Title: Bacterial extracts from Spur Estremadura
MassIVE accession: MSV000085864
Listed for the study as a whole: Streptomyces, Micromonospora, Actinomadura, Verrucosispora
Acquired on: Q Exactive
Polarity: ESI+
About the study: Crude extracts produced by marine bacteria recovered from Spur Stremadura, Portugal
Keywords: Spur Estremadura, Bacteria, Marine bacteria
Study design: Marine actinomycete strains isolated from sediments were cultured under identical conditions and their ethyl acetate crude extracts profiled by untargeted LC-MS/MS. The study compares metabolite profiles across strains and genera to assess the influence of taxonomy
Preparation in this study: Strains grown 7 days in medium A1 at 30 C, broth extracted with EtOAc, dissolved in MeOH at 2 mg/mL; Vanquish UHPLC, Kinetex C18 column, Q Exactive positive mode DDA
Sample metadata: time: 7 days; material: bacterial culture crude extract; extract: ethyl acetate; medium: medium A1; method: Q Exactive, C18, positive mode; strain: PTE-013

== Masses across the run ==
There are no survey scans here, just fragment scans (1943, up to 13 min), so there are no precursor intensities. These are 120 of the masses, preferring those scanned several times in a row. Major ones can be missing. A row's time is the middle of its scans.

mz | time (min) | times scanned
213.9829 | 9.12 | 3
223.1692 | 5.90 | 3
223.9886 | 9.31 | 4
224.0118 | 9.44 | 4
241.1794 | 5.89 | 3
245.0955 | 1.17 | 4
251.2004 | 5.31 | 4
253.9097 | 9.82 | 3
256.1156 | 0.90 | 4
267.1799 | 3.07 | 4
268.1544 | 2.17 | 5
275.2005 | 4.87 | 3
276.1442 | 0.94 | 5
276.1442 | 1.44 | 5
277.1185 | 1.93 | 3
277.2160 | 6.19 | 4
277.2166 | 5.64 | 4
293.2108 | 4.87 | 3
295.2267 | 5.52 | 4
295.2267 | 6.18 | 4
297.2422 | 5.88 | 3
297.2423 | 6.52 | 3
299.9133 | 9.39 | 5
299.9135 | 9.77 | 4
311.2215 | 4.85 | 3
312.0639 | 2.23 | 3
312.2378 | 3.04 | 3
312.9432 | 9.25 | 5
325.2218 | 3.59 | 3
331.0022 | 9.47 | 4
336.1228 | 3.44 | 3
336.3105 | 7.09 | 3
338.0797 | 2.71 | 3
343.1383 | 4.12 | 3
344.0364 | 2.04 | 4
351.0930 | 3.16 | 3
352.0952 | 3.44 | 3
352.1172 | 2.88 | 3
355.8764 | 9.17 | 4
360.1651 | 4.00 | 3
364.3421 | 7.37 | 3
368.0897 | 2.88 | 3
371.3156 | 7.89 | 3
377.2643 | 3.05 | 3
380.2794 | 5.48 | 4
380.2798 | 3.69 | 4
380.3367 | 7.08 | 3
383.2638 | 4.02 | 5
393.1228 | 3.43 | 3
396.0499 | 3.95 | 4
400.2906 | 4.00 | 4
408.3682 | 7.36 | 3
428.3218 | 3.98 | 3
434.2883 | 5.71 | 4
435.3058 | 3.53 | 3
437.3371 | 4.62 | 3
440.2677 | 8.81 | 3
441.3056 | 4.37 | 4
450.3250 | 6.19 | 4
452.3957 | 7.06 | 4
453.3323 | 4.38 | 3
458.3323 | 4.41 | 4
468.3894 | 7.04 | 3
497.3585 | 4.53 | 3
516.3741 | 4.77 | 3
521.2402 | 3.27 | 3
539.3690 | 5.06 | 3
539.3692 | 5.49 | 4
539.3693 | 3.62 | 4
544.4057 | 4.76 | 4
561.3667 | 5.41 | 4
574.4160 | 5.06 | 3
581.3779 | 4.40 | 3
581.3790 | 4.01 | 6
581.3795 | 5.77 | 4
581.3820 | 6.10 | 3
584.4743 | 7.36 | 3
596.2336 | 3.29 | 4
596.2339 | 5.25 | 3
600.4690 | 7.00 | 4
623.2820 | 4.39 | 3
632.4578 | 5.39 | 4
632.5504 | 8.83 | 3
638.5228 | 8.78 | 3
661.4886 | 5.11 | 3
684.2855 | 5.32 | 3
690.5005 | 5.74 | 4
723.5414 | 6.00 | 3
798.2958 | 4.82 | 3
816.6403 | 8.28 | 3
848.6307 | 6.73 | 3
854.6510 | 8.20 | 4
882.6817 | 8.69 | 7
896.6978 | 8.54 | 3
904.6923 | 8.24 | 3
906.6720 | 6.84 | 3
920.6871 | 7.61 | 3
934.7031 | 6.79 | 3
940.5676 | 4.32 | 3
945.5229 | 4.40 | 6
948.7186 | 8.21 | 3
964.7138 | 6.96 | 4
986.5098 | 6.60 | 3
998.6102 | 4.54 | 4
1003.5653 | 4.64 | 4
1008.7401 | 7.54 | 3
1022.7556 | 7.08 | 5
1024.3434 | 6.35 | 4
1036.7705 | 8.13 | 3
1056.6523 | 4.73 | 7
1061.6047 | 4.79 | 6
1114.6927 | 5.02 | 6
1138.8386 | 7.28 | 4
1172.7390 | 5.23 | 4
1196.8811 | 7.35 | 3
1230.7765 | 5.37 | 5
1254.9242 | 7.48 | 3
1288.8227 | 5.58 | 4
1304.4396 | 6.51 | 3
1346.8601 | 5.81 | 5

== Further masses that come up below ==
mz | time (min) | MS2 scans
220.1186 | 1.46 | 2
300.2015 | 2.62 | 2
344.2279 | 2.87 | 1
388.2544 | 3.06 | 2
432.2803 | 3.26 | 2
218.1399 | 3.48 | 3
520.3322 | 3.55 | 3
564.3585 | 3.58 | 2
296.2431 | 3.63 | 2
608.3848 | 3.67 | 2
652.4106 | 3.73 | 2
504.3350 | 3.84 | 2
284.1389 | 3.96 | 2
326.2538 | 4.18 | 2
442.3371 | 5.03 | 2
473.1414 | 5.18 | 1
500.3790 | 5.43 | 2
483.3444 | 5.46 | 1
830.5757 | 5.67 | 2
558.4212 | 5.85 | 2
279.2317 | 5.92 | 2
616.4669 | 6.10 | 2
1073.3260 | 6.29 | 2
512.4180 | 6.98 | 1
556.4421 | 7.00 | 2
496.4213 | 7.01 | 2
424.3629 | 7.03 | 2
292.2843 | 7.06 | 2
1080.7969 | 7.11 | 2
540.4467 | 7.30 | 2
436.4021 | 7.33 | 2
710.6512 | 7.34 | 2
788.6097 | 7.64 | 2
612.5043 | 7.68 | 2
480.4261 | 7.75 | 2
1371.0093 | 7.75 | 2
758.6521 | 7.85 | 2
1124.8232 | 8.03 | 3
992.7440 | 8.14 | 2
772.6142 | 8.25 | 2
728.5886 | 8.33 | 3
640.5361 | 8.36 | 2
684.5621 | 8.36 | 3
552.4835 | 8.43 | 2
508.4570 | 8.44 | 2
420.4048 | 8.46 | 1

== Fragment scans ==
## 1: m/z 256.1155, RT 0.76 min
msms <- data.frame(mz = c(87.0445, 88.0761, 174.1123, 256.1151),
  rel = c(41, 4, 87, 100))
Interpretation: [M+Na]+ of C10H19NO5, probably 2-[2-acetyloxyethyl(2-hydroxyethyl)amino]ethyl acetate, CC(=O)OCCN(CCO)CCOC(C)=O. Estimated probability 0.79.
Assigned peaks: m/z 256.1151 C10H19NNaO5+ (precursor); m/z 174.1123 C8H16NO3+ from *CCN(CCO)CCOC(C)=O; m/z 88.0761 C4H10NO+; m/z 87.0445 C4H7O2+ from *CCOC(C)=O
Possible structures for C10H19NO5 [M+Na]+ (probability): 2-[2-acetyloxyethyl(2-hydroxyethyl)amino]ethyl acetate, CC(=O)OCCN(CCO)CCOC(C)=O (0.79); something else (0.21)

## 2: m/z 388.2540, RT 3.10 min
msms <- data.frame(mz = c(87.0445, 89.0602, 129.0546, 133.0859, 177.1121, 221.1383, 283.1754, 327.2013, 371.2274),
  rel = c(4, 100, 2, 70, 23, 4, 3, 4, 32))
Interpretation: Octaethylene glycol, OCCOCCOCCOCCOCCOCCOCCOCCO; C16H34O9, [M+NH4]+. No standard was run. Estimated probability 0.91.
Assigned peaks: m/z 371.2274 C16H35O9+ (NH3 lost); m/z 327.2013 C14H31O8+ from *OCCOCCOCCOCCOCCOCCOCCO; m/z 177.1121 C8H17O4+ from *CCOCCOCCOCCO; m/z 133.0859 C6H13O3+ from *CCOCCOCCO; m/z 89.0602 C4H9O2+ from *CCOCCO
Possible structures for C16H34O9 [M+NH4]+ (probability): Octaethylene glycol, OCCOCCOCCOCCOCCOCCOCCOCCO (0.91); something else (0.09)

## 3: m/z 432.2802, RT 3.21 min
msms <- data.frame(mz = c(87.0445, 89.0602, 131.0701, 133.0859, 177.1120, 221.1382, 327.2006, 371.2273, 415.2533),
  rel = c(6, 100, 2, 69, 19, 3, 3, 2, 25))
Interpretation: [M+NH4]+ of C18H38O10, probably Nonaethylene glycol, OCCOCCOCCOCCOCCOCCOCCOCCOCCO. Estimated probability 0.88. Class: Organooxygen compounds.
Assigned peaks: m/z 415.2533 C18H39O10+ (NH3 lost); m/z 177.1120 C8H17O4+ from *CCOCCOCCOCCO; m/z 133.0859 C6H13O3+ from *CCOCCOCCO; m/z 89.0602 C4H9O2+ from *CCOCCO; m/z 87.0445 C4H7O2+
Possible structures for C18H38O10 [M+NH4]+ (probability): Nonaethylene glycol, OCCOCCOCCOCCOCCOCCOCCOCCOCCO (0.88); something else (0.12)

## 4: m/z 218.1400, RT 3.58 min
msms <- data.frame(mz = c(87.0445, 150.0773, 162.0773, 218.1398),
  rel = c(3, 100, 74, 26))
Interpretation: Tentatively 9-methyl-N-(3-methylbut-2-enyl)purin-6-amine, CC(C)=CCNc1ncnc2c1ncn2C (C11H15N5, [M+H]+). Estimated probability 0.51.
Assigned peaks: m/z 218.1398 C11H16N5+ (precursor); m/z 162.0773 C7H8N5+ (C4H8 lost); m/z 150.0773 C6H8N5+ (C5H8 lost)
Possible structures for C11H15N5 [M+H]+ (probability): 9-methyl-N-(3-methylbut-2-enyl)purin-6-amine, CC(C)=CCNc1ncnc2c1ncn2C (0.51); CC(C)=CCNc1ncnc2c1cnn2C (0.07); 7-methyl-N-(3-methylbut-2-enyl)purin-6-amine, CC(C)=CCNc1ncnc2ncn(C)c12 (0.07); something else (0.35)

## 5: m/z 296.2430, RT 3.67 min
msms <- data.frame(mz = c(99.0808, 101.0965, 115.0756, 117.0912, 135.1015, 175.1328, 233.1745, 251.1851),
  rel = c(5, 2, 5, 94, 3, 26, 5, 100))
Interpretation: Tentatively CCOCC(C)OCC(C)OCC(C)OCC(C)O (C14H30O5, [M+NH4]+). Estimated probability 0.62. Class: Organooxygen compounds.
Assigned peaks: m/z 251.1851 C12H27O5+ (C2H7N lost); m/z 233.1745 C12H25O4+; m/z 117.0912 C6H13O2+; m/z 115.0756 C6H11O2+; m/z 99.0808 C6H11O+
Possible structures for C14H30O5 [M+NH4]+ (probability): CCOCC(C)OCC(C)OCC(C)OCC(C)O (0.62); 2-[2-[2-(2-ethoxypropoxy)propoxy]propoxy]propan-1-ol, CCOC(C)COC(C)COC(C)COC(C)CO (0.06); something else (0.32)

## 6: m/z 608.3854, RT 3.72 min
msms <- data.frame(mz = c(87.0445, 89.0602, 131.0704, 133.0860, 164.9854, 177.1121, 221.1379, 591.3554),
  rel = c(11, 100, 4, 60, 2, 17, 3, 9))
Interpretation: Formula C26H54O14, ion [M+NH4]+. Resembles HO-PEG13-OH (OCCOCCOCCOCCOCCOCCOCCOCCOCCOCCOCCOCCOCCO) but not peak for peak; possibly an isomer.
Assigned peaks: m/z 221.1379 C10H21O5+; m/z 177.1121 C8H17O4+; m/z 133.0860 C6H13O3+; m/z 89.0602 C4H9O2+; m/z 87.0445 C4H7O2+

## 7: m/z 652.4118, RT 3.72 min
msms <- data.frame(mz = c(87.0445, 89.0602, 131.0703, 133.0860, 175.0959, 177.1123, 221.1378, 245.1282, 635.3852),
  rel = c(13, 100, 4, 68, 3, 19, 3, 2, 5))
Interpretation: Tentative: HO-PEG14-OH (C28H58O15, [M+NH4]+), OCCOCCOCCOCCOCCOCCOCCOCCOCCOCCOCCOCCOCCOCCO, or a close isomer.
Assigned peaks: m/z 635.3852 C28H59O15+ (NH3 lost); m/z 221.1378 C10H21O5+; m/z 177.1123 C8H17O4+; m/z 175.0959 C8H15O4+; m/z 133.0860 C6H13O3+; m/z 131.0703 C6H11O3+; m/z 89.0602 C4H9O2+; m/z 87.0445 C4H7O2+

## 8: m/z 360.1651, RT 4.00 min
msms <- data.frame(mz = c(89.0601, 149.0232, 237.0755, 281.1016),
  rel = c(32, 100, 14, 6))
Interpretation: Tentatively bis[2-(2-hydroxyethoxy)ethyl] benzene-1,2-dicarboxylate, O=C(OCCOCCO)c1ccccc1C(=O)OCCOCCO or a related isomer (C16H22O8, [M+NH4]+). Estimated probability 0.52. Class: Benzene and substituted derivatives.
Assigned peaks: m/z 281.1016 C14H17O6+; m/z 149.0232 C8H5O3+; m/z 89.0601 C4H9O2+
Possible structures for C16H22O8 [M+NH4]+ (probability): bis[2-(2-hydroxyethoxy)ethyl] benzene-1,2-dicarboxylate, O=C(OCCOCCO)c1ccccc1C(=O)OCCOCCO (0.30); something else (0.70)

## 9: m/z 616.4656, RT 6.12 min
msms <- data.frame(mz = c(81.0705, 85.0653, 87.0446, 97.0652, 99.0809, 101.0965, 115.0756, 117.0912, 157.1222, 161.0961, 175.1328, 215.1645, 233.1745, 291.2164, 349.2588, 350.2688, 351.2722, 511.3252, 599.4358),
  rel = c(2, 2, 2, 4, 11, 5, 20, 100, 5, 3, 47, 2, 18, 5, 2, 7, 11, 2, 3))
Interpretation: [M+NH4]+ of C30H62O11: PPG (10), CC(O)COC(C)COC(C)COC(C)COC(C)COC(C)COC(C)COC(C)COC(C)COC(C)CO, or an isomer much like it. Estimated probability 0.94. Class: Organooxygen compounds.
Assigned peaks: m/z 291.2164 C15H31O5+; m/z 233.1745 C12H25O4+; m/z 175.1328 C9H19O3+; m/z 157.1222 C9H17O2+; m/z 117.0912 C6H13O2+; m/z 115.0756 C6H11O2+; m/z 101.0965 C6H13O+; m/z 99.0809 C6H11O+
Possible structures for C30H62O11 [M+NH4]+ (probability): PPG (10), CC(O)COC(C)COC(C)COC(C)COC(C)COC(C)COC(C)COC(C)COC(C)COC(C)CO (0.47); CC(O)COC(C)COC(C)COC(C)COC(C)COCC(C)OCC(C)OCC(C)OCC(C)OCC(C)O (0.10); something else (0.43)

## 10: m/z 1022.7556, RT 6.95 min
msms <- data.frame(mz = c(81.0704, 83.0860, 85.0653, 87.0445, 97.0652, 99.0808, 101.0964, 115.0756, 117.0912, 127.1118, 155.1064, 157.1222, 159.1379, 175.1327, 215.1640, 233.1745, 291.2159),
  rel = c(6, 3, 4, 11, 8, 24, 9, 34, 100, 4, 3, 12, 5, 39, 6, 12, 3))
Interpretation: Tentatively CC(O)COC(C)COC(C)COC(C)COC(C)COC(C)COC(C)COC(C)COC(C)COC(C)COC(C)COC(C)COC(C)COC(C)COC(C)COC(C)COC(C)CO (C51H104O18, [M+NH4]+). Estimated probability 0.60.
Assigned peaks: m/z 233.1745 C12H25O4+; m/z 215.1640 C12H23O3+; m/z 175.1327 C9H19O3+; m/z 159.1379 C9H19O2+; m/z 157.1222 C9H17O2+; m/z 117.0912 C6H13O2+; m/z 115.0756 C6H11O2+; m/z 101.0964 C6H13O+; m/z 99.0808 C6H11O+; m/z 97.0652 C6H9O+; m/z 87.0445 C4H7O2+; m/z 85.0653 C5H9O+; m/z 81.0704 C6H9+
Possible structures for C51H104O18 [M+NH4]+ (probability): CC(O)COC(C)COC(C)COC(C)COC(C)COC(C)COC(C)COC(C)COC(C)COC(C)COC(C)COC(C)COC(C)COC(C)COC(C)COC(C)COC(C)CO (0.60); something else (0.40)

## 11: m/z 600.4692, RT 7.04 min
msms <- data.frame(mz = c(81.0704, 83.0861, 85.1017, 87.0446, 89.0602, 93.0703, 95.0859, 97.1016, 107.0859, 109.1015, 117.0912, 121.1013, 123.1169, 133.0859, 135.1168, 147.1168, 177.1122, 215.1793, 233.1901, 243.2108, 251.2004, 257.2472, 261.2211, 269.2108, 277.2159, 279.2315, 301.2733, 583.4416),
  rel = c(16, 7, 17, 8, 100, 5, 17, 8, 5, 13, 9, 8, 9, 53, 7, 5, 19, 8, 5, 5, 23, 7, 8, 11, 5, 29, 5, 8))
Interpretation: Tentatively Polidocanol, CCCCCCCCCCCCOCCOCCOCCOCCOCCOCCOCCOCCOCCO or a related isomer (C30H62O10, [M+NH4]+). Estimated probability 0.58.
Assigned peaks: m/z 583.4416 C30H63O10+ (NH3 lost); m/z 301.2733 C18H37O3+; m/z 279.2315 C18H31O2+; m/z 277.2159 C18H29O2+; m/z 269.2108 C16H29O3+; m/z 261.2211 C18H29O+; m/z 257.2472 C16H33O2+; m/z 251.2004 C16H27O2+; m/z 243.2108 C18H27+; m/z 233.1901 C16H25O+; m/z 215.1793 C16H23+; m/z 177.1122 C8H17O4+; m/z 147.1168 C11H15+; m/z 135.1168 C10H15+; m/z 133.0859 C6H13O3+; m/z 123.1169 C9H15+; m/z 121.1013 C9H13+; m/z 117.0912 C6H13O2+; m/z 109.1015 C8H13+; m/z 107.0859 C8H11+; m/z 97.1016 C7H13+; m/z 95.0859 C7H11+; m/z 93.0703 C7H9+; m/z 89.0602 C4H9O2+; m/z 87.0446 C4H7O2+; m/z 85.1017 C6H13+; m/z 83.0861 C6H11+; m/z 81.0704 C6H9+

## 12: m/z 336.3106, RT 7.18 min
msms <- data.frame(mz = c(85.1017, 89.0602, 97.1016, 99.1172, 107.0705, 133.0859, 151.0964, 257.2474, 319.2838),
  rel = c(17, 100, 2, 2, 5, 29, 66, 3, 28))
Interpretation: Tentatively Triethylene Glycol Monododecyl Ether, CCCCCCCCCCCCOCCOCCOCCO or a related isomer (C18H38O4, [M+NH4]+). Estimated probability 0.64. Class: Organooxygen compounds.
Assigned peaks: m/z 319.2838 C18H39O4+ (NH3 lost); m/z 151.0964 C6H15O4+; m/z 107.0705 C4H11O3+; m/z 85.1017 C6H13+

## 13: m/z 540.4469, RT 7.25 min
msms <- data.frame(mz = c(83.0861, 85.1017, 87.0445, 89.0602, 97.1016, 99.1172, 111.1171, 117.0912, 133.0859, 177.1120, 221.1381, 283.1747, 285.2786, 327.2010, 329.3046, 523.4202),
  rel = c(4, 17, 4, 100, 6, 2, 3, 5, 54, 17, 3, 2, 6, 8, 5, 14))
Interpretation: Tentatively CCCCCCCCCCCCCCOCCOCCOCCOCCOCCOCCOCCO or a related isomer (C28H58O8, [M+NH4]+). Estimated probability 0.53. Class: Organooxygen compounds.
Assigned peaks: m/z 523.4202 C28H59O8+ (NH3 lost); m/z 327.2010 C14H31O8+; m/z 285.2786 C18H37O2+; m/z 117.0912 C6H13O2+; m/z 97.1016 C7H13+; m/z 85.1017 C6H13+; m/z 83.0861 C6H11+

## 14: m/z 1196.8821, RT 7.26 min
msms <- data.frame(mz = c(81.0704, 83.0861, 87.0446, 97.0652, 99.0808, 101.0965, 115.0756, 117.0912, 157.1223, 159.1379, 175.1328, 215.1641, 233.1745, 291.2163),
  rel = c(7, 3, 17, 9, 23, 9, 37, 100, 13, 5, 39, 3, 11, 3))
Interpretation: Tentatively CC(O)COC(C)COC(C)COC(C)COC(C)COC(C)COC(C)COC(C)COC(C)COC(C)COC(C)COC(C)COC(C)COC(C)COC(C)COC(C)COC(C)COC(C)COC(C)COC(C)CO (C60H122O21, [M+NH4]+). Estimated probability 0.66.
Assigned peaks: m/z 233.1745 C12H25O4+; m/z 175.1328 C9H19O3+; m/z 159.1379 C9H19O2+; m/z 157.1223 C9H17O2+; m/z 117.0912 C6H13O2+; m/z 115.0756 C6H11O2+; m/z 101.0965 C6H13O+; m/z 99.0808 C6H11O+; m/z 97.0652 C6H9O+; m/z 87.0446 C4H7O2+; m/z 81.0704 C6H9+
Possible structures for C60H122O21 [M+NH4]+ (probability): CC(O)COC(C)COC(C)COC(C)COC(C)COC(C)COC(C)COC(C)COC(C)COC(C)COC(C)COC(C)COC(C)COC(C)COC(C)COC(C)COC(C)COC(C)COC(C)COC(C)CO (0.66); something else (0.34)

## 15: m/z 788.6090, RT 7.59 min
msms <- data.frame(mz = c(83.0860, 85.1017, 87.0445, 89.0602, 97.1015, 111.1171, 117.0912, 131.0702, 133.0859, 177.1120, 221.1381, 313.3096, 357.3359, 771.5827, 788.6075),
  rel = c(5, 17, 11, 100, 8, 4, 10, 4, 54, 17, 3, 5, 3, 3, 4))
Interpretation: Tentatively CCCCCCCCCCCCCCCCOCCOCCOCCOCCOCCOCCOCCOCCOCCOCCOCCOCCO or a related isomer (C40H82O13, [M+NH4]+). Estimated probability 0.52. Class: Organooxygen compounds.
Assigned peaks: m/z 788.6075 C40H86NO13+ (precursor); m/z 313.3096 C20H41O2+; m/z 177.1120 C8H17O4+; m/z 133.0859 C6H13O3+; m/z 117.0912 C6H13O2+; m/z 97.1015 C7H13+; m/z 89.0602 C4H9O2+; m/z 87.0445 C4H7O2+; m/z 85.1017 C6H13+; m/z 83.0860 C6H11+
Possible structures for C40H82O13 [M+NH4]+ (probability): CCCCCCCCCCCCCCCCOCCOCCOCCOCCOCCOCCOCCOCCOCCOCCOCCOCCO (0.38); CCCCCCCCC(CCCCCC)COCCOCCOCCOCCOCCOCCOCCOCCOCCOCCOCCOCCO (0.05); CCCCCCCCCCCCC(CC)COCCOCCOCCOCCOCCOCCOCCOCCOCCOCCOCCOCCO (0.04); something else (0.53)

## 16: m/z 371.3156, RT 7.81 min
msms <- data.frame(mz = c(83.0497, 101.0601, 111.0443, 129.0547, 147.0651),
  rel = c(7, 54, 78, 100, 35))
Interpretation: Di(2-ethylhexyl) adipate, C22H42O4, [M+H]+, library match (level 2). SMILES CCCCC(CC)COC(=O)CCCCC(=O)OCC(CC)CCCC. Class: Fatty Acyls.
Assigned peaks: m/z 147.0651 C6H11O4+; m/z 129.0547 C6H9O3+; m/z 111.0443 C6H7O2+; m/z 101.0601 C5H9O2+; m/z 83.0497 C5H7O+

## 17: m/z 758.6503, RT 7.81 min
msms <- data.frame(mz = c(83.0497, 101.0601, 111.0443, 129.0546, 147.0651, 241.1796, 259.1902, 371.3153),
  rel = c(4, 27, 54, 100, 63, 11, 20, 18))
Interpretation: Elutes with scan 16, and together they fit one molecule, C22H42O4, as [M+H]+ there and [2M+NH4]+ here. [2M+NH4]+ of C22H42O4, probably Di(2-ethylhexyl) adipate, CCCCC(CC)COC(=O)CCCCC(=O)OCC(CC)CCCC. Another ion of the same compound would help confirm this. Estimated probability 0.82.
Assigned peaks: m/z 371.3153 C22H43O4+; m/z 259.1902 C14H27O4+ from *OC(=O)CCCCC(=O)OCC(CC)CCCC; m/z 241.1796 C14H25O3+ from *C(=O)CCCCC(=O)OCC(CC)CCCC; m/z 147.0651 C6H11O4+; m/z 129.0546 C6H9O3+; m/z 111.0443 C6H7O2+; m/z 101.0601 C5H9O2+

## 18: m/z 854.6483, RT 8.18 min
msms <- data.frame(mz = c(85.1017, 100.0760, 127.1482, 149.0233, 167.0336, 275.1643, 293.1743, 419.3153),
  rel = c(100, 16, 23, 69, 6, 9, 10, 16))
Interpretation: Tentatively Diisononyl phthalate, CC(C)CCCCCCOC(=O)c1ccccc1C(=O)OCCCCCCC(C)C or a related isomer (C26H42O4, [2M+NH4]+). Estimated probability 0.60. Class: Benzene and substituted derivatives. Another ion of the same compound would help confirm this.
Assigned peaks: m/z 419.3153 C26H43O4+; m/z 293.1743 C17H25O4+; m/z 275.1643 C17H23O3+; m/z 167.0336 C8H7O4+; m/z 149.0233 C8H5O3+; m/z 127.1482 C9H19+; m/z 100.0760 C5H10NO+; m/z 85.1017 C6H13+

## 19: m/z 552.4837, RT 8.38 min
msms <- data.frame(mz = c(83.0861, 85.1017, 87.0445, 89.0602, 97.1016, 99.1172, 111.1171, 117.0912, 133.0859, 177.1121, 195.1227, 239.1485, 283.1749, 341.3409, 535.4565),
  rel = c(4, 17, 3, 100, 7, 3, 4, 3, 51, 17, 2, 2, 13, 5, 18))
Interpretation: [M+NH4]+ of C30H62O7; probably CCCCCCCCCCCCCCCCCCOCCOCCOCCOCCOCCOCCO or a near isomer. Estimated probability 0.71. Class: Organooxygen compounds.
Assigned peaks: m/z 535.4565 C30H63O7+ (NH3 lost); m/z 283.1749 C12H27O7+; m/z 97.1016 C7H13+; m/z 85.1017 C6H13+; m/z 83.0861 C6H11+

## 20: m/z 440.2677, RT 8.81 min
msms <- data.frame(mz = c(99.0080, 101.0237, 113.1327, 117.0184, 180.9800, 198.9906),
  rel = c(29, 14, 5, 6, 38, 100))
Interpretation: Tentatively Docusate, CCCCC(CC)COC(=O)CC(C(=O)OCC(CC)CCCC)S(=O)(=O)O (C20H38O7S, [M+NH4]+). Estimated probability 0.52. Class: Fatty Acyls.
Assigned peaks: m/z 198.9906 C4H7O7S+; m/z 180.9800 C4H5O6S+; m/z 117.0184 C4H5O4+; m/z 113.1327 C8H17+; m/z 101.0237 C4H5O3+; m/z 99.0080 C4H3O3+
Possible structures for C20H38O7S [M+NH4]+ (probability): Docusate, CCCCC(CC)COC(=O)CC(C(=O)OCC(CC)CCCC)S(=O)(=O)O (0.52); 1,4-di(octan-3-yloxy)-1,4-dioxobutane-2-sulfonic acid, CCCCCC(CC)OC(=O)CC(C(=O)OC(CC)CCCCC)S(=O)(=O)O (0.04); 1,4-dioctoxy-1,4-dioxobutane-2-sulfonic acid, CCCCCCCCOC(=O)CC(C(=O)OCCCCCCCC)S(=O)(=O)O (0.03); something else (0.41)

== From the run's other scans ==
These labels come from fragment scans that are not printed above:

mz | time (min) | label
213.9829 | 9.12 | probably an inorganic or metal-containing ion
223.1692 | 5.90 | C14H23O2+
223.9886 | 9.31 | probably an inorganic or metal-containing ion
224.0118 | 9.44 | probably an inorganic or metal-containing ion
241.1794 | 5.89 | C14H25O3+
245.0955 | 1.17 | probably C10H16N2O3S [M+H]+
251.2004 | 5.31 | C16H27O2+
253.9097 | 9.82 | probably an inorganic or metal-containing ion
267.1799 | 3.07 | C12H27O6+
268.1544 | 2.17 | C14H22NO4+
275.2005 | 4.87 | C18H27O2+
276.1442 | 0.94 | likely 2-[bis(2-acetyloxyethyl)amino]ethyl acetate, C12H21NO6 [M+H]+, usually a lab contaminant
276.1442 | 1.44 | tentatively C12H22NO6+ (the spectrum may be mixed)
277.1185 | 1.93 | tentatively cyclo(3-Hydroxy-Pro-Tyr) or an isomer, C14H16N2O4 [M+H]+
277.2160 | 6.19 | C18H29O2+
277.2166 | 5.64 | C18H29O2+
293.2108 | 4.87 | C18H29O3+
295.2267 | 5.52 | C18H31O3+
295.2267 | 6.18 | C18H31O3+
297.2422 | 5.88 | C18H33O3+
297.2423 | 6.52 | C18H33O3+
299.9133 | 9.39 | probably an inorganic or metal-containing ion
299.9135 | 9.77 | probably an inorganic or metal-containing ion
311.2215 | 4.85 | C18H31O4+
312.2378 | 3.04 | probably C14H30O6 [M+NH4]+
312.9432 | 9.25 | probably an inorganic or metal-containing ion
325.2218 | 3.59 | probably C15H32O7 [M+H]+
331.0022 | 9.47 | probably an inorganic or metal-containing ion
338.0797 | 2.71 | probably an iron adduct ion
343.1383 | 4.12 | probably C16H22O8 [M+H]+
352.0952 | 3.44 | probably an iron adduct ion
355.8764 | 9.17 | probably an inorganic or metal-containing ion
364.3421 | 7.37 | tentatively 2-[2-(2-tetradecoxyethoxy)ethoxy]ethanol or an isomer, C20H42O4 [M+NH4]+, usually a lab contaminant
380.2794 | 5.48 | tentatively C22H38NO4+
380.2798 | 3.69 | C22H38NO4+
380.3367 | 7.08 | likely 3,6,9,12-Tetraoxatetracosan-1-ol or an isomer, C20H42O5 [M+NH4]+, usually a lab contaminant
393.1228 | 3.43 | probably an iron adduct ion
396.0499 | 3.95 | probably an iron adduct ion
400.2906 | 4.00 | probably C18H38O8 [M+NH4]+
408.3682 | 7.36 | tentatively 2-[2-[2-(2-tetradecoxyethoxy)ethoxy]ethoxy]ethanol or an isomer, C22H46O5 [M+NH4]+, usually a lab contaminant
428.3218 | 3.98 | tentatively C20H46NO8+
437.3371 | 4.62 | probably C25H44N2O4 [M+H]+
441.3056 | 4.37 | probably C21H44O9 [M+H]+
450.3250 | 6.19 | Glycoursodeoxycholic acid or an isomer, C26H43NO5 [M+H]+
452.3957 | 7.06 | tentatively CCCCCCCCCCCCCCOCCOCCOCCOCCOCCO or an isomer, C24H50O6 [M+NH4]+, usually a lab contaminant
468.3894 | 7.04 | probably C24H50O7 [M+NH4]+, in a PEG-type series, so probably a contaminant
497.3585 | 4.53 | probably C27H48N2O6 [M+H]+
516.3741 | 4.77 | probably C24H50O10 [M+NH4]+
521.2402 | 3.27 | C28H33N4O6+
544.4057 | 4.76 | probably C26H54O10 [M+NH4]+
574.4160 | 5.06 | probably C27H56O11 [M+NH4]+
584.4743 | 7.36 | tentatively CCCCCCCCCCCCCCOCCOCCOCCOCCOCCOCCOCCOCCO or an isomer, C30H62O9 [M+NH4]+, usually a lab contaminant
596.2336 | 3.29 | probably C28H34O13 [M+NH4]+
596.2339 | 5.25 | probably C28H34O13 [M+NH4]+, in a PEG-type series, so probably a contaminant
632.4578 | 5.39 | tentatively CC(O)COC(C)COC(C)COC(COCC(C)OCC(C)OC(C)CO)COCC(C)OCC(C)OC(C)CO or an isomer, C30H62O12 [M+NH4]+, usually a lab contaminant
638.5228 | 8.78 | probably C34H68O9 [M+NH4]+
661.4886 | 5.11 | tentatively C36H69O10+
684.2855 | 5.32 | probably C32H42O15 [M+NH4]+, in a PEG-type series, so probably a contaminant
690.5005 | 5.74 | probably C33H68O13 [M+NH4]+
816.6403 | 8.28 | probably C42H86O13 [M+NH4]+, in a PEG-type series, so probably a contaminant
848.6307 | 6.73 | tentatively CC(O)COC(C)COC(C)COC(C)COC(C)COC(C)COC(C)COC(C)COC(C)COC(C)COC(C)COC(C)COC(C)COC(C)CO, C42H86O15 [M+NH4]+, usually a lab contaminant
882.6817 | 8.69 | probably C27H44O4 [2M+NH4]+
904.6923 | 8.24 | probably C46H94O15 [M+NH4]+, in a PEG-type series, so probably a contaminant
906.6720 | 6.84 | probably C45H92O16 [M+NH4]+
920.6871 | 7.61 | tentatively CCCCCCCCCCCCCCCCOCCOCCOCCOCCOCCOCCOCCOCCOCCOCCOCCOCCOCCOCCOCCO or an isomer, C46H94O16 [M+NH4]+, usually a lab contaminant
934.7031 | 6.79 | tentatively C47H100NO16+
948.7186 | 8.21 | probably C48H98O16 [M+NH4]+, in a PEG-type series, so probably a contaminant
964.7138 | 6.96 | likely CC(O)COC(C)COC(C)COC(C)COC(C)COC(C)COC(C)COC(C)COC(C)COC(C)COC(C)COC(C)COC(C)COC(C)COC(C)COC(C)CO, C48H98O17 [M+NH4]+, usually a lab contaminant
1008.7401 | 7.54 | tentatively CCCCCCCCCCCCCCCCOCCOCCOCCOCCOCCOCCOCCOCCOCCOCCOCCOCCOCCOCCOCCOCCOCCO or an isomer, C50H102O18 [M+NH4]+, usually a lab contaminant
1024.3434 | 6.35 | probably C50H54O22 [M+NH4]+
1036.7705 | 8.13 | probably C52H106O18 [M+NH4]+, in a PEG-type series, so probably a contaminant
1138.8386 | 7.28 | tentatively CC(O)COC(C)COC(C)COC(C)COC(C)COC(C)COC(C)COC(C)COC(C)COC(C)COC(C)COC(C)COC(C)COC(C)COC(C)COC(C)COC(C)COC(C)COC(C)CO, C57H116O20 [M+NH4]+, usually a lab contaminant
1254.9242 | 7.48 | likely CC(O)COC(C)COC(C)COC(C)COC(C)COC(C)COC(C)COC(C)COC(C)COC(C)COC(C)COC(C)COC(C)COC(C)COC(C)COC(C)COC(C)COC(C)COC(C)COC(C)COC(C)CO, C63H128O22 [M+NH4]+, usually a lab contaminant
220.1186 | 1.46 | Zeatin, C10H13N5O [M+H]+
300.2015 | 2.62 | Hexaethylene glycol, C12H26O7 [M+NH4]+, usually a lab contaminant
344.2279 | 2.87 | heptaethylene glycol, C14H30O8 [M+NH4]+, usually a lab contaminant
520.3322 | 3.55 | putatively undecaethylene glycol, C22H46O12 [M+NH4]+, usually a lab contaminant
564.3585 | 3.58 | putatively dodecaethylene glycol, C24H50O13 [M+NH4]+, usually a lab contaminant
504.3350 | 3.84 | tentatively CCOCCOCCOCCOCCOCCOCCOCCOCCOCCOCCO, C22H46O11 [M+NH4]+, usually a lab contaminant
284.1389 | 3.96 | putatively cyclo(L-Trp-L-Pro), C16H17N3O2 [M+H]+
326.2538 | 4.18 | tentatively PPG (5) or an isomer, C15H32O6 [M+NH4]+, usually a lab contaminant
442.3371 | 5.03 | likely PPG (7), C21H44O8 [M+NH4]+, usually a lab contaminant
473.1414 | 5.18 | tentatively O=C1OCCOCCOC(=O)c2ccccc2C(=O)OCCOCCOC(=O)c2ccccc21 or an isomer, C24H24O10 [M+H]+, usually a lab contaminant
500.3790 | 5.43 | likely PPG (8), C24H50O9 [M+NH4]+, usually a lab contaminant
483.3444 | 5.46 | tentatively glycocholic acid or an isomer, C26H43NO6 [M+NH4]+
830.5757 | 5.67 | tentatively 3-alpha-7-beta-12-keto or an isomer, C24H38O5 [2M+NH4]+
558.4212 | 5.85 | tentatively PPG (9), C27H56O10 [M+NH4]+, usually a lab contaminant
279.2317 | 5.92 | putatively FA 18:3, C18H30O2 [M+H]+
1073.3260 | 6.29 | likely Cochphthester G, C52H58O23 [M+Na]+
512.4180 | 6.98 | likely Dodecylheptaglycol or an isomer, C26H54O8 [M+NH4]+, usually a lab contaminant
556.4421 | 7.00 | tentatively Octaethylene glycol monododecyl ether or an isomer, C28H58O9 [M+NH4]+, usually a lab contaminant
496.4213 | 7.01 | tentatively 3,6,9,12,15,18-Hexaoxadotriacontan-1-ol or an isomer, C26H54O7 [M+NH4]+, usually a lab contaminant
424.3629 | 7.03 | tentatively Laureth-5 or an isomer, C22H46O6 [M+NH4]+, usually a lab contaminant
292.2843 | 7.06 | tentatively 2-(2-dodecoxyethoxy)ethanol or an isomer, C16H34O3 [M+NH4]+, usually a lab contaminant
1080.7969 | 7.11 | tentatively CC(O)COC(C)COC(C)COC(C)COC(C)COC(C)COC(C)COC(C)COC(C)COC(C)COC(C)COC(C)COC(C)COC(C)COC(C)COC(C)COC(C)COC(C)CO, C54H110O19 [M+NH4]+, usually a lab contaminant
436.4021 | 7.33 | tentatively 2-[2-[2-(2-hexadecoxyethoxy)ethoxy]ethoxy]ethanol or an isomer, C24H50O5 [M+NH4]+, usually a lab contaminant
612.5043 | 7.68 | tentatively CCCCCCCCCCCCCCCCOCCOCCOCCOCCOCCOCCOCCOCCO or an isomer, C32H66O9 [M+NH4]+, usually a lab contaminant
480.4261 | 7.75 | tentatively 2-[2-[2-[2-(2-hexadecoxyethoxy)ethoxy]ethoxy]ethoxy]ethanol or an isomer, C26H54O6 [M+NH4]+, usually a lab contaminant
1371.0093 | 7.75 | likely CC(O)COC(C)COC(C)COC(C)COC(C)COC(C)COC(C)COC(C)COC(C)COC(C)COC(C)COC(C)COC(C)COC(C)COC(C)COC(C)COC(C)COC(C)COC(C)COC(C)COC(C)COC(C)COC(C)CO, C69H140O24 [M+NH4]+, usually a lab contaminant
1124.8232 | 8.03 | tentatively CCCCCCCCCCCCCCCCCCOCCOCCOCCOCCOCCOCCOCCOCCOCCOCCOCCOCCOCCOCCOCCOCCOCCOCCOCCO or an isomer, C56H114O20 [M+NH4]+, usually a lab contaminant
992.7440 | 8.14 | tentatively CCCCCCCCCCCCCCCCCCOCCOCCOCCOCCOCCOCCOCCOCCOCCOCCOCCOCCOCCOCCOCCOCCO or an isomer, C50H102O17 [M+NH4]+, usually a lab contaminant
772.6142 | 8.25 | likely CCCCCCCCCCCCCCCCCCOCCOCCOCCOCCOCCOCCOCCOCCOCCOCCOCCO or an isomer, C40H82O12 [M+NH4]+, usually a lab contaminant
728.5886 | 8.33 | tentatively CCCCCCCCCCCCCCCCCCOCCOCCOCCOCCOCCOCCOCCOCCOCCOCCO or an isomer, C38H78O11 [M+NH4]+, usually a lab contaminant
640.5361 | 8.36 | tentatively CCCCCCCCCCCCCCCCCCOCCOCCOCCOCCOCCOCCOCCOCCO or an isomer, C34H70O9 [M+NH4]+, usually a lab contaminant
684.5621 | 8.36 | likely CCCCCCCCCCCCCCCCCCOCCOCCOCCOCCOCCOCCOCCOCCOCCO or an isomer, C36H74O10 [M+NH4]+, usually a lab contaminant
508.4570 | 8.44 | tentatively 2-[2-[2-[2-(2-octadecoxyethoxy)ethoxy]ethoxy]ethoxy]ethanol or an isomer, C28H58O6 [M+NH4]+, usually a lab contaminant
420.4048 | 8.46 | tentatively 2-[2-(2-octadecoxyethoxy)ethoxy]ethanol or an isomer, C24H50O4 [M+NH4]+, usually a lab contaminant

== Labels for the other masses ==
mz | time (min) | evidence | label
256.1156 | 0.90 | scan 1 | likely 2-[2-acetyloxyethyl(2-hydroxyethyl)amino]ethyl acetate, C10H19NO5 [M+Na]+
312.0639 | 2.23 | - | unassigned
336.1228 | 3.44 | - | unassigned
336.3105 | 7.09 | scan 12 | tentatively Triethylene Glycol Monododecyl Ether or an isomer, C18H38O4 [M+NH4]+, usually a lab contaminant
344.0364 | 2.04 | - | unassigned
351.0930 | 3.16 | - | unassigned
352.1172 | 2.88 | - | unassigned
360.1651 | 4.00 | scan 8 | tentatively bis[2-(2-hydroxyethoxy)ethyl] benzene-1,2-dicarboxylate or an isomer, C16H22O8 [M+NH4]+, usually a lab contaminant
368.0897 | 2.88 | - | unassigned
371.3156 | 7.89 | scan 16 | putatively Di(2-ethylhexyl) adipate, C22H42O4 [M+H]+, usually a lab contaminant
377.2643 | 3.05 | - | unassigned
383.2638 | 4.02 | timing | probably [M+H]+ of the molecule that gives 400.2906 (C18H38O8)
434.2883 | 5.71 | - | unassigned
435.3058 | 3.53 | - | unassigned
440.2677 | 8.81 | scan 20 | tentatively Docusate, C20H38O7S [M+NH4]+, usually a lab contaminant
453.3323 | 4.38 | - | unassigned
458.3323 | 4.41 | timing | probably [M+NH4]+ of the molecule that gives 441.3056 (C21H44O9)
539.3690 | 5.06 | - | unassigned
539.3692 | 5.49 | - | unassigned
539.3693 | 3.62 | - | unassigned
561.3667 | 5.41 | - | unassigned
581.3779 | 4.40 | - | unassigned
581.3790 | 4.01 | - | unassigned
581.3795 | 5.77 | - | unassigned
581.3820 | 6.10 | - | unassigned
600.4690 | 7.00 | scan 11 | tentatively Polidocanol or an isomer, C30H62O10 [M+NH4]+, usually a lab contaminant
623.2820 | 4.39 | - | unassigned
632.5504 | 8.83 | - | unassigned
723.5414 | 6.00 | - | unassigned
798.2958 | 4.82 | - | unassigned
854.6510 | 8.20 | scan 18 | tentatively Diisononyl phthalate or an isomer, C26H42O4 [2M+NH4]+, usually a lab contaminant
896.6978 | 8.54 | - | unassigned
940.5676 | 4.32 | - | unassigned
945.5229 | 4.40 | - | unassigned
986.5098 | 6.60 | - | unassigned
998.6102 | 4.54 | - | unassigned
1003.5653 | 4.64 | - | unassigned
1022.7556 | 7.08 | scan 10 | tentatively CC(O)COC(C)COC(C)COC(C)COC(C)COC(C)COC(C)COC(C)COC(C)COC(C)COC(C)COC(C)COC(C)COC(C)COC(C)COC(C)COC(C)CO, C51H104O18 [M+NH4]+, usually a lab contaminant
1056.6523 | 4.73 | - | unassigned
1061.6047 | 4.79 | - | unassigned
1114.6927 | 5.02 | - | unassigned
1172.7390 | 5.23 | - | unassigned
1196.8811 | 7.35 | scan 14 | tentatively CC(O)COC(C)COC(C)COC(C)COC(C)COC(C)COC(C)COC(C)COC(C)COC(C)COC(C)COC(C)COC(C)COC(C)COC(C)COC(C)COC(C)COC(C)COC(C)COC(C)CO, C60H122O21 [M+NH4]+, usually a lab contaminant
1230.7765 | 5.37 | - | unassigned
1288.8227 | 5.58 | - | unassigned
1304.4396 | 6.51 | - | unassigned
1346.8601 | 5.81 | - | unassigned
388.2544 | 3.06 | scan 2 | Octaethylene glycol, C16H34O9 [M+NH4]+, usually a lab contaminant
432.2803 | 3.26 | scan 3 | likely Nonaethylene glycol, C18H38O10 [M+NH4]+, usually a lab contaminant
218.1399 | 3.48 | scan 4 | tentatively 9-methyl-N-(3-methylbut-2-enyl)purin-6-amine, C11H15N5 [M+H]+
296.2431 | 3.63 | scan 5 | tentatively CCOCC(C)OCC(C)OCC(C)OCC(C)O, C14H30O5 [M+NH4]+, usually a lab contaminant
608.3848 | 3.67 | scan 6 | tentatively HO-PEG13-OH or an isomer, C26H54O14 [M+NH4]+, usually a lab contaminant
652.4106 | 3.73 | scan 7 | tentatively HO-PEG14-OH or an isomer, C28H58O15 [M+NH4]+, usually a lab contaminant
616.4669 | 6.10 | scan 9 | PPG (10) or an isomer, C30H62O11 [M+NH4]+, usually a lab contaminant
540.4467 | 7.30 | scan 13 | tentatively CCCCCCCCCCCCCCOCCOCCOCCOCCOCCOCCOCCO or an isomer, C28H58O8 [M+NH4]+, usually a lab contaminant
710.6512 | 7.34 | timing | probably [2M+NH4]+ of the molecule that gives 364.3421 (tentatively 2-[2-(2-tetradecoxyethoxy)ethoxy]ethanol or an isomer), usually a lab contaminant
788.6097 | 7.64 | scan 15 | tentatively CCCCCCCCCCCCCCCCOCCOCCOCCOCCOCCOCCOCCOCCOCCOCCOCCOCCO or an isomer, C40H82O13 [M+NH4]+, usually a lab contaminant
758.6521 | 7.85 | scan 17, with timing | probably [2M+NH4]+ of the molecule that gives 371.3156 (putatively Di(2-ethylhexyl) adipate), usually a lab contaminant
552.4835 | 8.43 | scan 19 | likely CCCCCCCCCCCCCCCCCCOCCOCCOCCOCCOCCOCCO or an isomer, C30H62O7 [M+NH4]+, usually a lab contaminant

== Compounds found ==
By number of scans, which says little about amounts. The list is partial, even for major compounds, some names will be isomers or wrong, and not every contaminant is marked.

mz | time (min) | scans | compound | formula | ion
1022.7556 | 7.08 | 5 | tentatively CC(O)COC(C)COC(C)COC(C)COC(C)COC(C)COC(C)COC(C)COC(C)COC(C)COC(C)COC(C)COC(C)COC(C)COC(C)COC(C)COC(C)CO, usually a lab contaminant | C51H104O18 | [M+NH4]+
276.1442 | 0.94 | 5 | likely 2-[bis(2-acetyloxyethyl)amino]ethyl acetate, usually a lab contaminant | C12H21NO6 | [M+H]+
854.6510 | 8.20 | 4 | tentatively Diisononyl phthalate or an isomer, usually a lab contaminant | C26H42O4 | [2M+NH4]+
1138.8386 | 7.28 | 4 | tentatively CC(O)COC(C)COC(C)COC(C)COC(C)COC(C)COC(C)COC(C)COC(C)COC(C)COC(C)COC(C)COC(C)COC(C)COC(C)COC(C)COC(C)COC(C)COC(C)CO, usually a lab contaminant | C57H116O20 | [M+NH4]+
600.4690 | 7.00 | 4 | tentatively Polidocanol or an isomer, usually a lab contaminant | C30H62O10 | [M+NH4]+
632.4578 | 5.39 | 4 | tentatively CC(O)COC(C)COC(C)COC(COCC(C)OCC(C)OC(C)CO)COCC(C)OCC(C)OC(C)CO or an isomer, usually a lab contaminant | C30H62O12 | [M+NH4]+
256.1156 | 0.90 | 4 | likely 2-[2-acetyloxyethyl(2-hydroxyethyl)amino]ethyl acetate | C10H19NO5 | [M+Na]+
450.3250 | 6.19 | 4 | Glycoursodeoxycholic acid or an isomer | C26H43NO5 | [M+H]+
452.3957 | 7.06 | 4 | tentatively CCCCCCCCCCCCCCOCCOCCOCCOCCOCCO or an isomer, usually a lab contaminant | C24H50O6 | [M+NH4]+
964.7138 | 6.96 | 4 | likely CC(O)COC(C)COC(C)COC(C)COC(C)COC(C)COC(C)COC(C)COC(C)COC(C)COC(C)COC(C)COC(C)COC(C)COC(C)COC(C)CO, usually a lab contaminant | C48H98O17 | [M+NH4]+
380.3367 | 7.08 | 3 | likely 3,6,9,12-Tetraoxatetracosan-1-ol or an isomer, usually a lab contaminant | C20H42O5 | [M+NH4]+
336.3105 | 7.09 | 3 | tentatively Triethylene Glycol Monododecyl Ether or an isomer, usually a lab contaminant | C18H38O4 | [M+NH4]+
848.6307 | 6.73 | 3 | tentatively CC(O)COC(C)COC(C)COC(C)COC(C)COC(C)COC(C)COC(C)COC(C)COC(C)COC(C)COC(C)COC(C)COC(C)CO, usually a lab contaminant | C42H86O15 | [M+NH4]+
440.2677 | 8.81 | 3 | tentatively Docusate, usually a lab contaminant | C20H38O7S | [M+NH4]+
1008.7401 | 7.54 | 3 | tentatively CCCCCCCCCCCCCCCCOCCOCCOCCOCCOCCOCCOCCOCCOCCOCCOCCOCCOCCOCCOCCOCCOCCO or an isomer, usually a lab contaminant | C50H102O18 | [M+NH4]+
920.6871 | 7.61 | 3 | tentatively CCCCCCCCCCCCCCCCOCCOCCOCCOCCOCCOCCOCCOCCOCCOCCOCCOCCOCCOCCOCCO or an isomer, usually a lab contaminant | C46H94O16 | [M+NH4]+
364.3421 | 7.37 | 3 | tentatively 2-[2-(2-tetradecoxyethoxy)ethoxy]ethanol or an isomer, usually a lab contaminant | C20H42O4 | [M+NH4]+
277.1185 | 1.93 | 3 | tentatively cyclo(3-Hydroxy-Pro-Tyr) or an isomer | C14H16N2O4 | [M+H]+
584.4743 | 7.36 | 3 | tentatively CCCCCCCCCCCCCCOCCOCCOCCOCCOCCOCCOCCOCCO or an isomer, usually a lab contaminant | C30H62O9 | [M+NH4]+
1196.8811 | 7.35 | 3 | tentatively CC(O)COC(C)COC(C)COC(C)COC(C)COC(C)COC(C)COC(C)COC(C)COC(C)COC(C)COC(C)COC(C)COC(C)COC(C)COC(C)COC(C)COC(C)COC(C)COC(C)CO, usually a lab contaminant | C60H122O21 | [M+NH4]+
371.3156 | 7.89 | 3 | putatively Di(2-ethylhexyl) adipate, usually a lab contaminant | C22H42O4 | [M+H]+
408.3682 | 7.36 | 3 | tentatively 2-[2-[2-(2-tetradecoxyethoxy)ethoxy]ethoxy]ethanol or an isomer, usually a lab contaminant | C22H46O5 | [M+NH4]+
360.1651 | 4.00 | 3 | tentatively bis[2-(2-hydroxyethoxy)ethyl] benzene-1,2-dicarboxylate or an isomer, usually a lab contaminant | C16H22O8 | [M+NH4]+
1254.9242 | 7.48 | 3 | likely CC(O)COC(C)COC(C)COC(C)COC(C)COC(C)COC(C)COC(C)COC(C)COC(C)COC(C)COC(C)COC(C)COC(C)COC(C)COC(C)COC(C)COC(C)COC(C)COC(C)COC(C)CO, usually a lab contaminant | C63H128O22 | [M+NH4]+
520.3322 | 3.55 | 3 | putatively undecaethylene glycol, usually a lab contaminant | C22H46O12 | [M+NH4]+
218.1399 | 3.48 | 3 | tentatively 9-methyl-N-(3-methylbut-2-enyl)purin-6-amine | C11H15N5 | [M+H]+
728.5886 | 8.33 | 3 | tentatively CCCCCCCCCCCCCCCCCCOCCOCCOCCOCCOCCOCCOCCOCCOCCOCCO or an isomer, usually a lab contaminant | C38H78O11 | [M+NH4]+
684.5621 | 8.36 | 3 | likely CCCCCCCCCCCCCCCCCCOCCOCCOCCOCCOCCOCCOCCOCCOCCO or an isomer, usually a lab contaminant | C36H74O10 | [M+NH4]+
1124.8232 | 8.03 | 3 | tentatively CCCCCCCCCCCCCCCCCCOCCOCCOCCOCCOCCOCCOCCOCCOCCOCCOCCOCCOCCOCCOCCOCCOCCOCCOCCO or an isomer, usually a lab contaminant | C56H114O20 | [M+NH4]+
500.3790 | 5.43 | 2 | likely PPG (8), usually a lab contaminant | C24H50O9 | [M+NH4]+
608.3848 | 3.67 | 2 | tentatively HO-PEG13-OH or an isomer, usually a lab contaminant | C26H54O14 | [M+NH4]+
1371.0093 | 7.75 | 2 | likely CC(O)COC(C)COC(C)COC(C)COC(C)COC(C)COC(C)COC(C)COC(C)COC(C)COC(C)COC(C)COC(C)COC(C)COC(C)COC(C)COC(C)COC(C)COC(C)COC(C)COC(C)COC(C)COC(C)CO, usually a lab contaminant | C69H140O24 | [M+NH4]+
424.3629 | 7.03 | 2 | tentatively Laureth-5 or an isomer, usually a lab contaminant | C22H46O6 | [M+NH4]+
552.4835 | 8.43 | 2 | likely CCCCCCCCCCCCCCCCCCOCCOCCOCCOCCOCCOCCO or an isomer, usually a lab contaminant | C30H62O7 | [M+NH4]+
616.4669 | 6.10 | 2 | PPG (10) or an isomer, usually a lab contaminant | C30H62O11 | [M+NH4]+
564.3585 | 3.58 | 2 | putatively dodecaethylene glycol, usually a lab contaminant | C24H50O13 | [M+NH4]+
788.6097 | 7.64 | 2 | tentatively CCCCCCCCCCCCCCCCOCCOCCOCCOCCOCCOCCOCCOCCOCCOCCOCCOCCO or an isomer, usually a lab contaminant | C40H82O13 | [M+NH4]+
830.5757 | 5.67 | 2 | tentatively 3-alpha-7-beta-12-keto or an isomer | C24H38O5 | [2M+NH4]+
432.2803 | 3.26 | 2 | likely Nonaethylene glycol, usually a lab contaminant | C18H38O10 | [M+NH4]+
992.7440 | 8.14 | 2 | tentatively CCCCCCCCCCCCCCCCCCOCCOCCOCCOCCOCCOCCOCCOCCOCCOCCOCCOCCOCCOCCOCCOCCO or an isomer, usually a lab contaminant | C50H102O17 | [M+NH4]+
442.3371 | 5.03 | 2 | likely PPG (7), usually a lab contaminant | C21H44O8 | [M+NH4]+
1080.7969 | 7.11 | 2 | tentatively CC(O)COC(C)COC(C)COC(C)COC(C)COC(C)COC(C)COC(C)COC(C)COC(C)COC(C)COC(C)COC(C)COC(C)COC(C)COC(C)COC(C)COC(C)CO, usually a lab contaminant | C54H110O19 | [M+NH4]+
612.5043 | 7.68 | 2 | tentatively CCCCCCCCCCCCCCCCOCCOCCOCCOCCOCCOCCOCCOCCO or an isomer, usually a lab contaminant | C32H66O9 | [M+NH4]+
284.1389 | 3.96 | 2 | putatively cyclo(L-Trp-L-Pro) | C16H17N3O2 | [M+H]+
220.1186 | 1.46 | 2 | Zeatin | C10H13N5O | [M+H]+
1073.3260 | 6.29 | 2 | likely Cochphthester G | C52H58O23 | [M+Na]+
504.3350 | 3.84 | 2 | tentatively CCOCCOCCOCCOCCOCCOCCOCCOCCOCCOCCO, usually a lab contaminant | C22H46O11 | [M+NH4]+
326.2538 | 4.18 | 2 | tentatively PPG (5) or an isomer, usually a lab contaminant | C15H32O6 | [M+NH4]+
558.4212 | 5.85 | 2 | tentatively PPG (9), usually a lab contaminant | C27H56O10 | [M+NH4]+
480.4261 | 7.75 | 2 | tentatively 2-[2-[2-[2-(2-hexadecoxyethoxy)ethoxy]ethoxy]ethoxy]ethanol or an isomer, usually a lab contaminant | C26H54O6 | [M+NH4]+
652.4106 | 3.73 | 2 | tentatively HO-PEG14-OH or an isomer, usually a lab contaminant | C28H58O15 | [M+NH4]+
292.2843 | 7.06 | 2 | tentatively 2-(2-dodecoxyethoxy)ethanol or an isomer, usually a lab contaminant | C16H34O3 | [M+NH4]+
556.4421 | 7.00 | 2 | tentatively Octaethylene glycol monododecyl ether or an isomer, usually a lab contaminant | C28H58O9 | [M+NH4]+
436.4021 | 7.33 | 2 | tentatively 2-[2-[2-(2-hexadecoxyethoxy)ethoxy]ethoxy]ethanol or an isomer, usually a lab contaminant | C24H50O5 | [M+NH4]+
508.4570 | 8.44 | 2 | tentatively 2-[2-[2-[2-(2-octadecoxyethoxy)ethoxy]ethoxy]ethoxy]ethanol or an isomer, usually a lab contaminant | C28H58O6 | [M+NH4]+
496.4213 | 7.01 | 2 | tentatively 3,6,9,12,15,18-Hexaoxadotriacontan-1-ol or an isomer, usually a lab contaminant | C26H54O7 | [M+NH4]+
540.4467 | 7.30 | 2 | tentatively CCCCCCCCCCCCCCOCCOCCOCCOCCOCCOCCOCCO or an isomer, usually a lab contaminant | C28H58O8 | [M+NH4]+
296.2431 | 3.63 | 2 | tentatively CCOCC(C)OCC(C)OCC(C)OCC(C)O, usually a lab contaminant | C14H30O5 | [M+NH4]+
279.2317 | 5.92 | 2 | putatively FA 18:3 | C18H30O2 | [M+H]+
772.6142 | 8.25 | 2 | likely CCCCCCCCCCCCCCCCCCOCCOCCOCCOCCOCCOCCOCCOCCOCCOCCOCCO or an isomer, usually a lab contaminant | C40H82O12 | [M+NH4]+
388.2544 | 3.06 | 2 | Octaethylene glycol, usually a lab contaminant | C16H34O9 | [M+NH4]+
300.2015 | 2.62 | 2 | Hexaethylene glycol, usually a lab contaminant | C12H26O7 | [M+NH4]+
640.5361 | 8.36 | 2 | tentatively CCCCCCCCCCCCCCCCCCOCCOCCOCCOCCOCCOCCOCCOCCO or an isomer, usually a lab contaminant | C34H70O9 | [M+NH4]+
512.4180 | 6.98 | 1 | likely Dodecylheptaglycol or an isomer, usually a lab contaminant | C26H54O8 | [M+NH4]+
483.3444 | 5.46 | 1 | tentatively glycocholic acid or an isomer | C26H43NO6 | [M+NH4]+
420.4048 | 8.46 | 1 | tentatively 2-[2-(2-octadecoxyethoxy)ethoxy]ethanol or an isomer, usually a lab contaminant | C24H50O4 | [M+NH4]+
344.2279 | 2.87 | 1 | heptaethylene glycol, usually a lab contaminant | C14H30O8 | [M+NH4]+
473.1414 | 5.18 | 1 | tentatively O=C1OCCOCCOC(=O)c2ccccc2C(=O)OCCOCCOC(=O)c2ccccc21 or an isomer, usually a lab contaminant | C24H24O10 | [M+H]+